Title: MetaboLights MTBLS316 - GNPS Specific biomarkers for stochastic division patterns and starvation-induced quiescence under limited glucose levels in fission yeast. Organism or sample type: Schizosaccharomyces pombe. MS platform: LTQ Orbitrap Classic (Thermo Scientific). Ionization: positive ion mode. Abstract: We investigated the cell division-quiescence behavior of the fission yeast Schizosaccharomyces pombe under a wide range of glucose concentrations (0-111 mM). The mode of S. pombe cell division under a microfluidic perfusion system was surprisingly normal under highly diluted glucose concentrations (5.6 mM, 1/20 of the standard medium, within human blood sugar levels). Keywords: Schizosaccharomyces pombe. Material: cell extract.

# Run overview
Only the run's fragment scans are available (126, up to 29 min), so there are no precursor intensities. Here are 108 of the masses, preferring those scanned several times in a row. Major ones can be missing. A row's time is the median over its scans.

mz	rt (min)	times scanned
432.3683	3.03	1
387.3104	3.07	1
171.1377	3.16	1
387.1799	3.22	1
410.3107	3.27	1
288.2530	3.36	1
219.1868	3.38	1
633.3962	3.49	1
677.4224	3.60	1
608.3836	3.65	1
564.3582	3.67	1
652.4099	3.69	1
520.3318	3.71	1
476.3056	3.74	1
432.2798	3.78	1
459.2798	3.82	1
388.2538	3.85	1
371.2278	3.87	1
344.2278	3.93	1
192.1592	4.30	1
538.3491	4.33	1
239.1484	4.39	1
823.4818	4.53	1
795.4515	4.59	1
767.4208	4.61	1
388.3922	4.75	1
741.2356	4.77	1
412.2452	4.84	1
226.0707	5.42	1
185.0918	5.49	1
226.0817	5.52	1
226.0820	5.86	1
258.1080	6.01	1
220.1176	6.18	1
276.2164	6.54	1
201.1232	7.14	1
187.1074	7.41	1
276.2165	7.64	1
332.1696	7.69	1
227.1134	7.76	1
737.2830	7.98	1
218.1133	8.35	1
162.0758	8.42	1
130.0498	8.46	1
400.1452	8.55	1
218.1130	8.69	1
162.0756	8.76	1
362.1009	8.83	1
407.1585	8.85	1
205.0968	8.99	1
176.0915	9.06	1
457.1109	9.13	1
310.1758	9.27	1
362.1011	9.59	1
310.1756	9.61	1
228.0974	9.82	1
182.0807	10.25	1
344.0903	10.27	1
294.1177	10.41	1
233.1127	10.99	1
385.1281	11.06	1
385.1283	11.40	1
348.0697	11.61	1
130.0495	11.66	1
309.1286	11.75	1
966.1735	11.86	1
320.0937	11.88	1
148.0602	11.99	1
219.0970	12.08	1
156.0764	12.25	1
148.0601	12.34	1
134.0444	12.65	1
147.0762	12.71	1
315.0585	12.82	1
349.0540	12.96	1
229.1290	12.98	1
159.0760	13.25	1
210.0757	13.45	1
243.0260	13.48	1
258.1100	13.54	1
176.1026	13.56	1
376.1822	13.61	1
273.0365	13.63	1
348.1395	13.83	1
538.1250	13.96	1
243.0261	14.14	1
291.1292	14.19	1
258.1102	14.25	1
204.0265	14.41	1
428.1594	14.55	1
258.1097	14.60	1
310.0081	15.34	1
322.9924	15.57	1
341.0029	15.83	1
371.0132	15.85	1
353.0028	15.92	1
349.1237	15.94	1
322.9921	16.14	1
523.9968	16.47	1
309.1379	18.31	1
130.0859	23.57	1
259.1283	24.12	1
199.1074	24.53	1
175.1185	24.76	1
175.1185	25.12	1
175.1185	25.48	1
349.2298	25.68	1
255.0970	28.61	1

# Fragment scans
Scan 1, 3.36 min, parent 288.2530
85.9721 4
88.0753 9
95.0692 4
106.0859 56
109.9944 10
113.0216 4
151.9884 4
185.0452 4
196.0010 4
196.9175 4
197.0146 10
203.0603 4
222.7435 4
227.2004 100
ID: [M+H]+ of C16H33NO3; probably Lauryl diethanolamide, CCCCCCCCCCCC(=O)N(CCO)CCO or a near isomer. (p = 0.77). Class: Fatty Acyls. This scan alone may not settle the call.
Peak assignments: 227.2004 C14H27O2+ loss of C2H7NO | 106.0859 C4H12NO2+ loss of C12H22O | 88.0753 C4H10NO+

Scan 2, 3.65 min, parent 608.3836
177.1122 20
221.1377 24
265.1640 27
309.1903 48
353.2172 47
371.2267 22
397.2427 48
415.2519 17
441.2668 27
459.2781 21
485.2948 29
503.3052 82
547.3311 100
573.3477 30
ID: Tentatively HO-PEG13-OH, OCCOCCOCCOCCOCCOCCOCCOCCOCCOCCOCCOCCOCCO (C26H54O14, [M+NH4]+). (p = 0.67).
Possible structures for C26H54O14 [M+NH4]+ (probability): HO-PEG13-OH, OCCOCCOCCOCCOCCOCCOCCOCCOCCOCCOCCOCCOCCO 0.67 | other 0.33
Peak assignments: 573.3477 C26H53O13+ loss of H2O + NH3 | 547.3311 C24H51O13+ loss of C2H7NO | 503.3052 C22H47O12+ loss of C4H11NO2 | 459.2781 C20H43O11+ loss of C6H15NO3 | 415.2519 C18H39O10+ loss of C8H19NO4 | 371.2267 C16H35O9+ | 309.1903 C14H29O7+ | 265.1640 C12H25O6+ | 221.1377 C10H21O5+ | 177.1122 C8H17O4+

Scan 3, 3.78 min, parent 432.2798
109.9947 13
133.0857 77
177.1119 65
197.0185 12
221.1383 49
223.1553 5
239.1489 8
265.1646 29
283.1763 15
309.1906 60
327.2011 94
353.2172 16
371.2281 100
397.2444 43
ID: Tentatively Nonaethylene glycol, OCCOCCOCCOCCOCCOCCOCCOCCOCCO (C18H38O10, [M+NH4]+). (p = 0.61). Class: Organooxygen compounds.
Possible structures for C18H38O10 [M+NH4]+ (probability): Nonaethylene glycol, OCCOCCOCCOCCOCCOCCOCCOCCOCCO 0.61 | CC(O)OCCOCCOCCOCCOCCOCCOCCOCCO (in silico) 0.04 | other 0.35
Peak assignments: 397.2444 C18H37O9+ loss of H2O + NH3 | 371.2281 C16H35O9+ loss of C2H7NO | 353.2172 C16H33O8+ | 327.2011 C14H31O8+ loss of C4H11NO2 | 283.1763 C15H25NO4+• | 239.1489 C10H23O6+ loss of C8H19NO4 | 221.1383 C10H21O5+ | 177.1119 C8H17O4+ | 133.0857 C6H13O3+

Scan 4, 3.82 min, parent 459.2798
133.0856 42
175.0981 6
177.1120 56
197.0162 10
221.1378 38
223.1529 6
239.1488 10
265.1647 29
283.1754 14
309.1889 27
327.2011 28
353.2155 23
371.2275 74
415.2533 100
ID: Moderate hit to decaethylene glycol, OCCOCCOCCOCCOCCOCCOCCOCCOCCOCCO; C20H42O11 as [M+H]+. The formula is firmer than the structure.
Peak assignments: 415.2533 C18H39O10+ loss of C2H4O | 371.2275 C16H35O9+ loss of C4H8O2 | 353.2155 C16H33O8+ loss of C4H10O3 | 327.2011 C14H31O8+ loss of C6H12O3 | 309.1889 C14H29O7+ loss of C6H14O4 | 283.1754 C12H27O7+ loss of C8H16O4 | 265.1647 C12H25O6+ loss of C8H18O5 | 239.1488 C10H23O6+ | 223.1529 C10H23O5+ | 221.1378 C10H21O5+ | 177.1120 C8H17O4+ | 133.0856 C6H13O3+

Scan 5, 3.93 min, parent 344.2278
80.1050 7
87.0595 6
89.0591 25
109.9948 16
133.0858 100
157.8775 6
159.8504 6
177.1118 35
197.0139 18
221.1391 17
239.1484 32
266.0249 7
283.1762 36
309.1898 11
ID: Likely heptaethylene glycol, OCCOCCOCCOCCOCCOCCOCCO (C14H30O8, [M+NH4]+). (p = 0.71). Class: Organooxygen compounds.
Possible structures for C14H30O8 [M+NH4]+ (probability): heptaethylene glycol, OCCOCCOCCOCCOCCOCCOCCO 0.71 | other 0.29
Peak assignments: 309.1898 C14H29O7+ loss of H2O + NH3 | 239.1484 C10H23O6+ loss of C4H11NO2 | 177.1118 C8H17O4+ | 133.0858 C6H13O3+ | 89.0591 C4H9O2+

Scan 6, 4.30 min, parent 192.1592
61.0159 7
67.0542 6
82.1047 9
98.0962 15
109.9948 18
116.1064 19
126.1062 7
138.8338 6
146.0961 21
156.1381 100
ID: Tentatively Triisopropanolamine, CC(O)CN(CC(C)O)CC(C)O (C9H21NO3, [M+H]+). (p = 0.62).
Possible structures for C9H21NO3 [M+H]+ (probability): Triisopropanolamine, CC(O)CN(CC(C)O)CC(C)O 0.62 | other 0.38
Peak assignments: 156.1381 C9H18NO+ loss of 2 H2O | 116.1064 C6H14NO+ loss of C3H8O2 | 98.0962 C6H12N+ | 67.0542 C5H7+

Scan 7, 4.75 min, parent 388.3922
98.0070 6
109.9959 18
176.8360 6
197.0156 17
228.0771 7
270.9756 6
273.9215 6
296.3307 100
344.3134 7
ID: [M]+ of C27H50N; a weak lead is N-Benzyldimethylstearyl ammonium, CCCCCCCCCCCCCCCCCC[N+](C)(C)Cc1ccccc1 or something close to it. (p = 0.66).
Peak assignments: 296.3307 C20H42N+ loss of C7H8

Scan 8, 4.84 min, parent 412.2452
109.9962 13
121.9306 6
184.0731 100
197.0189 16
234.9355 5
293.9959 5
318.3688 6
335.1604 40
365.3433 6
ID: Tentatively the lipid LPC 10:0 (C18H38NO7P, [M+H]+). This scan alone may not settle the call. (p = 0.60).
Peak assignments: 335.1604 C15H28O6P+ | 184.0731 C5H15NO4P+

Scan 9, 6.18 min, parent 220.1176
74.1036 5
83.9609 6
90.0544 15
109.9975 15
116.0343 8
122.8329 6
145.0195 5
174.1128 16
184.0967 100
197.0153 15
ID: Tentatively pantothenic acid, CC(C)(CO)C(O)C(=O)NCCC(=O)O (C9H17NO5, [M+H]+). (p = 0.61).
Possible structures for C9H17NO5 [M+H]+ (probability): pantothenic acid, CC(C)(CO)C(O)C(=O)NCCC(=O)O 0.61 | 2-[(2,4-dihydroxy-3,3-dimethylbutanoyl)amino]propanoic acid, CC(NC(=O)C(O)C(C)(C)CO)C(=O)O 0.04 | other 0.35
Peak assignments: 184.0967 C9H14NO3+ loss of 2 H2O | 174.1128 C8H16NO3+ loss of CH2O2 | 116.0343 C4H6NO3+ loss of C5H12O2 | 90.0544 C3H8NO2+ loss of C6H10O3

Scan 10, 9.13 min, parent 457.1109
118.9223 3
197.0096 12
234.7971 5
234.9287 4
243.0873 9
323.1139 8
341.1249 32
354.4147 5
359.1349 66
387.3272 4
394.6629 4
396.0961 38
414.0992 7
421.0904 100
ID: [M+H]+ of flavin mononucleotide (C17H21N4O9P); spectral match. Cc1cc2nc3c(=O)[nH]c(=O)nc-3n(CC(O)C(O)C(O)COP(=O)(O)O)c2cc1C.
Peak assignments: 421.0904 C17H18N4O7P+ loss of 2 H2O | 396.0961 C16H19N3O7P+ loss of CH3NO2 | 359.1349 C17H19N4O5+ loss of H3PO4 | 341.1249 C15H22N2O5P+ loss of C2N2O4 | 323.1139 C15H20N2O4P+ loss of C2H2N2O5

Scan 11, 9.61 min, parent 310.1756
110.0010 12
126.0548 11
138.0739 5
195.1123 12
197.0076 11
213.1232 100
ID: [M+H]+ of C15H23N3O4; a weak lead is Pro-Pro-Pro, O=C(O)C1CCCN1C(=O)C1CCCN1C(=O)C1CCCN1 or something close to it. (p = 0.63).
Peak assignments: 213.1232 C10H17N2O3+ loss of C5H7NO | 195.1123 C10H15N2O2+ loss of C5H9NO2 | 126.0548 C6H8NO2+ loss of C9H16N2O2

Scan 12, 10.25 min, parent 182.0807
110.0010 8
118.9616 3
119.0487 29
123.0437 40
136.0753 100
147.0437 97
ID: Tyrosine, NC(Cc1ccc(O)cc1)C(=O)O; C9H11NO3, [M+H]+. No standard was run. (p = 0.93).
Possible structures for C9H11NO3 [M+H]+ (probability): Tyrosine, NC(Cc1ccc(O)cc1)C(=O)O 0.93 | other 0.07
Peak assignments: 147.0437 C9H7O2+ loss of H2O + NH3 | 136.0753 C8H10NO+ tyrosine immonium | 123.0437 C7H7O2+ loss of C2H5NO | 119.0487 C8H7O+ loss of CH5NO2

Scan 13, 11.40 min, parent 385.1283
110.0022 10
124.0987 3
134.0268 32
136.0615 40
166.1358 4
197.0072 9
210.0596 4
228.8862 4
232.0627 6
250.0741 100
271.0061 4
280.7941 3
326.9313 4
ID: Likely S-adenosylhomocysteine, Nc1ncnc2c1ncn2C1OC(CSCCC(N)C(=O)O)C(O)C1O (C14H20N6O5S, [M+H]+). (p = 0.77).
Possible structures for C14H20N6O5S [M+H]+ (probability): S-adenosylhomocysteine, Nc1ncnc2c1ncn2C1OC(CSCCC(N)C(=O)O)C(O)C1O 0.77 | other 0.23
Peak assignments: 232.0627 C9H14NO4S+ loss of C5H7N5O | 136.0615 C5H6N5+ protonated adenine | 134.0268 C4H8NO2S+

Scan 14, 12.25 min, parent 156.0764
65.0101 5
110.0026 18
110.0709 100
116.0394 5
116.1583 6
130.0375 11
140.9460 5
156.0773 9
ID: Tentatively histidine, NC(Cc1c[nH]cn1)C(=O)O (C6H9N3O2, [M+H]+). (p = 0.53).
Possible structures for C6H9N3O2 [M+H]+ (probability): histidine, NC(Cc1c[nH]cn1)C(=O)O 0.53 | Cc1ncc(N)n1CC(=O)O (in silico) 0.05 | other 0.42
Peak assignments: 156.0773 C6H10N3O2+ (precursor) | 110.0709 C5H8N3+ loss of CH2O2

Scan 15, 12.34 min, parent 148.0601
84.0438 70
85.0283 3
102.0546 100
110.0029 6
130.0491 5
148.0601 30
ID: glutamic acid, NC(CCC(=O)O)C(=O)O; C5H9NO4, [M+H]+. No standard was run. (p = 0.91).
Possible structures for C5H9NO4 [M+H]+ (probability): glutamic acid, NC(CCC(=O)O)C(=O)O 0.91 | other 0.09
Peak assignments: 148.0601 C5H10NO4+ (precursor) | 130.0491 C5H8NO3+ loss of H2O | 102.0546 C4H8NO2+ loss of CH2O2 | 84.0438 C4H6NO+ loss of CH2O2 + H2O

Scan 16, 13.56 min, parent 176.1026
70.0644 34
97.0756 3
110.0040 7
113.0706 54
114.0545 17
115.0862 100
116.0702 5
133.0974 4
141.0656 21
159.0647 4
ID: Likely Citrulline, NC(=O)NCCCC(N)C(=O)O (C6H13N3O3, [M+H]+). (p = 0.86).
Possible structures for C6H13N3O3 [M+H]+ (probability): Citrulline, NC(=O)NCCCC(N)C(=O)O 0.86 | other 0.14
Peak assignments: 141.0656 C6H9N2O2+ loss of H2O + NH3 | 133.0974 C5H13N2O2+ loss of HNCO | 116.0702 C5H10NO2+ loss of CH4N2O | 115.0862 C5H11N2O+ loss of CH3NO2 | 114.0545 C5H8NO2+ loss of CH6N2O | 113.0706 C5H9N2O+ loss of CH5NO2 | 70.0644 C4H8N+ loss of C2H6N2O3

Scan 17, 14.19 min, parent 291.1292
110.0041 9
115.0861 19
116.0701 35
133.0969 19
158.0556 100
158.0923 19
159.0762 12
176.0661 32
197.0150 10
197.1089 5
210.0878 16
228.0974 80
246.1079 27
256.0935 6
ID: Likely Argininosuccinic acid, N=C(NCCCC(N)C(=O)O)NC(CC(=O)O)C(=O)O (C10H18N4O6, [M+H]+). (p = 0.72). Class: Carboxylic acids and derivatives.
Possible structures for C10H18N4O6 [M+H]+ (probability): Argininosuccinic acid, N=C(NCCCC(N)C(=O)O)NC(CC(=O)O)C(=O)O 0.72 | other 0.28
Peak assignments: 256.0935 C10H14N3O5+ loss of H2O + NH3 | 246.1079 C9H16N3O5+ loss of CH3NO | 228.0974 C9H14N3O4+ loss of CH5NO2 | 210.0878 C9H12N3O3+ | 176.0661 C5H10N3O4+ loss of C5H9NO2 | 159.0762 C6H11N2O3+ loss of C4H8N2O3 | 158.0923 C6H12N3O2+ loss of C4H7NO4 | 158.0556 C5H8N3O3+ loss of C5H11NO3 | 133.0969 C5H13N2O2+ loss of C5H6N2O4 | 116.0701 C5H10NO2+ loss of C5H9N3O4 | 115.0861 C5H11N2O+ loss of C5H8N2O5

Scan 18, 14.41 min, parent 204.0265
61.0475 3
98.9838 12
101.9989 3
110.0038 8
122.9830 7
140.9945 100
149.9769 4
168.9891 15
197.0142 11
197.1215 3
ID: Tentatively 3-phosphoglyceric acid, O=C(O)C(O)COP(=O)(O)O (C3H7O7P, [M+NH4]+). (p = 0.67).
Possible structures for C3H7O7P [M+NH4]+ (probability): 3-phosphoglyceric acid, O=C(O)C(O)COP(=O)(O)O 0.67 | 2-phosphoglyceric acid, O=C(O)C(CO)OP(=O)(O)O 0.11 | 2-hydroxy-2-phosphonooxypropanoic acid, CC(O)(OP(=O)(O)O)C(=O)O 0.04 | other 0.18
Peak assignments: 168.9891 C3H6O6P+ loss of H2O + NH3 | 140.9945 C2H6O5P+ loss of CH5NO2 | 122.9830 C2H4O4P+ | 98.9838 H4O4P+ loss of C3H7NO3

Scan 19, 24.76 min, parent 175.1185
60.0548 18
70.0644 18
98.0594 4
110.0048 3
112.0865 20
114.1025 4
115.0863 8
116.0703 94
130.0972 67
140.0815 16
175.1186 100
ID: Tentative: Arginine (C6H14N4O2, [M+H]+), N=C(N)NCCCC(N)C(=O)O, or a close isomer.
Peak assignments: 175.1186 C6H15N4O2+ (precursor) | 130.0972 C5H12N3O+ loss of CH3NO | 116.0703 C5H10NO2+ loss of CH5N3 | 112.0865 C5H10N3+ loss of CH5NO2 | 70.0644 C4H8N+ loss of C2H7N3O2

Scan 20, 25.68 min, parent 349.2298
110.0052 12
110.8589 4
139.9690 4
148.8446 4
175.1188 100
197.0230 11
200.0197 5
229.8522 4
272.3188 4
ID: [2M+H]+ of C6H14N4O2; a weak lead is Arginine, NC(N)=NCCCC(N)C(=O)O or something close to it. Another ion of the same compound would help confirm this. (p = 0.54).
Peak assignments: 175.1188 C6H15N4O2+ loss of C6H14N4O2

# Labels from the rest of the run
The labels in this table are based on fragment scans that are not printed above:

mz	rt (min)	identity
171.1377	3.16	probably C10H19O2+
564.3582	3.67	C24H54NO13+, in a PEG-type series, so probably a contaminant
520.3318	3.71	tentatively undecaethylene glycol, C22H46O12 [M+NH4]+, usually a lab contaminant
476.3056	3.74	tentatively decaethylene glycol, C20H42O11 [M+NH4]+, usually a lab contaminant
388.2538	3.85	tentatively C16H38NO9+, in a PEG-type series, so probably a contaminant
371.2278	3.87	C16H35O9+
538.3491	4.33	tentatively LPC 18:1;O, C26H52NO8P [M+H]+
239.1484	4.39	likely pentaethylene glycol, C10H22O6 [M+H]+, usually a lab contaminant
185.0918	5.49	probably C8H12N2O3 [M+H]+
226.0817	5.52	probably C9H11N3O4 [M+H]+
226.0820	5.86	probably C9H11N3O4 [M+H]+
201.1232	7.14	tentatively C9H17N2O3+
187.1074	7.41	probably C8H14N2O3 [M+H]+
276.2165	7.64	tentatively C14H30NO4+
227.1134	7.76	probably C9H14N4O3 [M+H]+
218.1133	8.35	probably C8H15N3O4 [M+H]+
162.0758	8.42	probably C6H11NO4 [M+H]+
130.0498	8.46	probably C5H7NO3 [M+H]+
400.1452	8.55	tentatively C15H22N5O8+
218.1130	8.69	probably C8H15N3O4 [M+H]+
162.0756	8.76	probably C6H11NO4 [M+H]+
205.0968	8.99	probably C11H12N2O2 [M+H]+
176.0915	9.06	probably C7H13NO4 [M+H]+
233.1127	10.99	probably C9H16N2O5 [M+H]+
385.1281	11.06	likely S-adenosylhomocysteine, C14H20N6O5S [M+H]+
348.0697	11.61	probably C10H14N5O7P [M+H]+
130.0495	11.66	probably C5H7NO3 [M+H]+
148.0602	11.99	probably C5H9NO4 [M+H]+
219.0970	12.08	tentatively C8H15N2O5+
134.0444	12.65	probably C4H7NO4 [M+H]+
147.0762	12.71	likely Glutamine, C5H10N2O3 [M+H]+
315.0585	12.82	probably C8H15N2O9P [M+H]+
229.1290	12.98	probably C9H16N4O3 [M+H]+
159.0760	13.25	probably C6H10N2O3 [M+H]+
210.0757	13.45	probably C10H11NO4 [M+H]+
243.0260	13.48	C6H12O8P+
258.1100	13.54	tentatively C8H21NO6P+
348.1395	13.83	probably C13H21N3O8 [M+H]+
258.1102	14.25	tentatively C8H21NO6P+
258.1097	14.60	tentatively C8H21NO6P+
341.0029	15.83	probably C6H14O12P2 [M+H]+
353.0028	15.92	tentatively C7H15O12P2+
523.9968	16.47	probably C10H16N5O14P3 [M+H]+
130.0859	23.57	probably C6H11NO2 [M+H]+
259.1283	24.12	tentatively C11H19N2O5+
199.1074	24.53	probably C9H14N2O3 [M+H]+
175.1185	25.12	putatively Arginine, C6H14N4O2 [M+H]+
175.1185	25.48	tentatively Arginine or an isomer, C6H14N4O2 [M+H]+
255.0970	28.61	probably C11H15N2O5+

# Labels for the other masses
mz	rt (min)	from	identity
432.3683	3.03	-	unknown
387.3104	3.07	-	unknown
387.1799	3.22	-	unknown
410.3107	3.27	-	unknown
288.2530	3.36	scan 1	likely Lauryl diethanolamide or an isomer, C16H33NO3 [M+H]+, usually a lab contaminant
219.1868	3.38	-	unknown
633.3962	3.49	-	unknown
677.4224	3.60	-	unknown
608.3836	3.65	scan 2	tentatively HO-PEG13-OH, C26H54O14 [M+NH4]+, usually a lab contaminant
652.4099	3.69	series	likely an ethoxylated polymer, in a series with steps of C2H4O
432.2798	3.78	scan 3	tentatively Nonaethylene glycol, C18H38O10 [M+NH4]+, usually a lab contaminant
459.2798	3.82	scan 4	tentatively decaethylene glycol or an isomer, C20H42O11 [M+H]+, usually a lab contaminant
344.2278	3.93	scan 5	likely heptaethylene glycol, C14H30O8 [M+NH4]+, usually a lab contaminant
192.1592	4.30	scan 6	tentatively Triisopropanolamine, C9H21NO3 [M+H]+, usually a lab contaminant
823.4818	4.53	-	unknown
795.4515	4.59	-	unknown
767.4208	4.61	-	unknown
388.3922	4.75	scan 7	tentatively N-Benzyldimethylstearyl ammonium or an isomer, C27H50N [M]+, usually a lab contaminant
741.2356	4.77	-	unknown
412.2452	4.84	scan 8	tentatively LPC 10:0, C18H38NO7P [M+H]+
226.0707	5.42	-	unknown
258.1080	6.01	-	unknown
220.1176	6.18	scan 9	tentatively pantothenic acid, C9H17NO5 [M+H]+
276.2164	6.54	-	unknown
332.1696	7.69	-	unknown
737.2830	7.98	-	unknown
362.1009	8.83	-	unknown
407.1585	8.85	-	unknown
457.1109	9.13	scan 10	putatively flavin mononucleotide, C17H21N4O9P [M+H]+
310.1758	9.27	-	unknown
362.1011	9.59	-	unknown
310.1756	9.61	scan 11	tentatively Pro-Pro-Pro or an isomer, C15H23N3O4 [M+H]+
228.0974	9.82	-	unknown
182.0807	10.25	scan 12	Tyrosine, C9H11NO3 [M+H]+
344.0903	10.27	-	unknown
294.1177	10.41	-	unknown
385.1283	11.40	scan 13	likely S-adenosylhomocysteine, C14H20N6O5S [M+H]+
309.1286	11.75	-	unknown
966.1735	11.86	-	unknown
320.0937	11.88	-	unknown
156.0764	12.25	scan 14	tentatively histidine, C6H9N3O2 [M+H]+
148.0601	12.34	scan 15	glutamic acid, C5H9NO4 [M+H]+
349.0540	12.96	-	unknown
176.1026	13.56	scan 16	likely Citrulline, C6H13N3O3 [M+H]+
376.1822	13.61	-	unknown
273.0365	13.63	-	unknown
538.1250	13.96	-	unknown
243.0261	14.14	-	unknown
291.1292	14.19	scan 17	likely Argininosuccinic acid, C10H18N4O6 [M+H]+
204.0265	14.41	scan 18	tentatively 3-phosphoglyceric acid, C3H7O7P [M+NH4]+
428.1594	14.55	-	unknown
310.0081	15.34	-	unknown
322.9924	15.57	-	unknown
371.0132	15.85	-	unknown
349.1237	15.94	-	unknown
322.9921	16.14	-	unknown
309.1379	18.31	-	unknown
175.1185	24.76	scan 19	tentatively Arginine or an isomer, C6H14N4O2 [M+H]+
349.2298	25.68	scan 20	tentatively Arginine or an isomer, C6H14N4O2 [2M+H]+

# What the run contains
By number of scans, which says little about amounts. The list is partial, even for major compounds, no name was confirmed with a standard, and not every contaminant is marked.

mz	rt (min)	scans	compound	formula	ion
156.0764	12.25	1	tentatively histidine	C6H9N3O2	[M+H]+
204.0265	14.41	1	tentatively 3-phosphoglyceric acid	C3H7O7P	[M+NH4]+
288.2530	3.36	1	likely Lauryl diethanolamide or an isomer, usually a lab contaminant	C16H33NO3	[M+H]+
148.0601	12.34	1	glutamic acid	C5H9NO4	[M+H]+
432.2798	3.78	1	tentatively Nonaethylene glycol, usually a lab contaminant	C18H38O10	[M+NH4]+
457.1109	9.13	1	putatively flavin mononucleotide	C17H21N4O9P	[M+H]+
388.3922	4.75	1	tentatively N-Benzyldimethylstearyl ammonium or an isomer, usually a lab contaminant	C27H50N	[M]+
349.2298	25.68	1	tentatively Arginine or an isomer	C6H14N4O2	[2M+H]+
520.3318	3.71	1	tentatively undecaethylene glycol, usually a lab contaminant	C22H46O12	[M+NH4]+
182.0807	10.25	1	Tyrosine	C9H11NO3	[M+H]+
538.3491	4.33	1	tentatively LPC 18:1;O	C26H52NO8P	[M+H]+
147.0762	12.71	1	likely Glutamine	C5H10N2O3	[M+H]+
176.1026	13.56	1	likely Citrulline	C6H13N3O3	[M+H]+
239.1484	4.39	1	likely pentaethylene glycol, usually a lab contaminant	C10H22O6	[M+H]+
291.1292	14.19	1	likely Argininosuccinic acid	C10H18N4O6	[M+H]+
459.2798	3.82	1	tentatively decaethylene glycol or an isomer, usually a lab contaminant	C20H42O11	[M+H]+
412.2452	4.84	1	tentatively LPC 10:0	C18H38NO7P	[M+H]+
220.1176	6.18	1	tentatively pantothenic acid	C9H17NO5	[M+H]+
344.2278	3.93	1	likely heptaethylene glycol, usually a lab contaminant	C14H30O8	[M+NH4]+
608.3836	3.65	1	tentatively HO-PEG13-OH, usually a lab contaminant	C26H54O14	[M+NH4]+
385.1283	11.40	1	likely S-adenosylhomocysteine	C14H20N6O5S	[M+H]+
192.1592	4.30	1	tentatively Triisopropanolamine, usually a lab contaminant	C9H21NO3	[M+H]+
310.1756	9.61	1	tentatively Pro-Pro-Pro or an isomer	C15H23N3O4	[M+H]+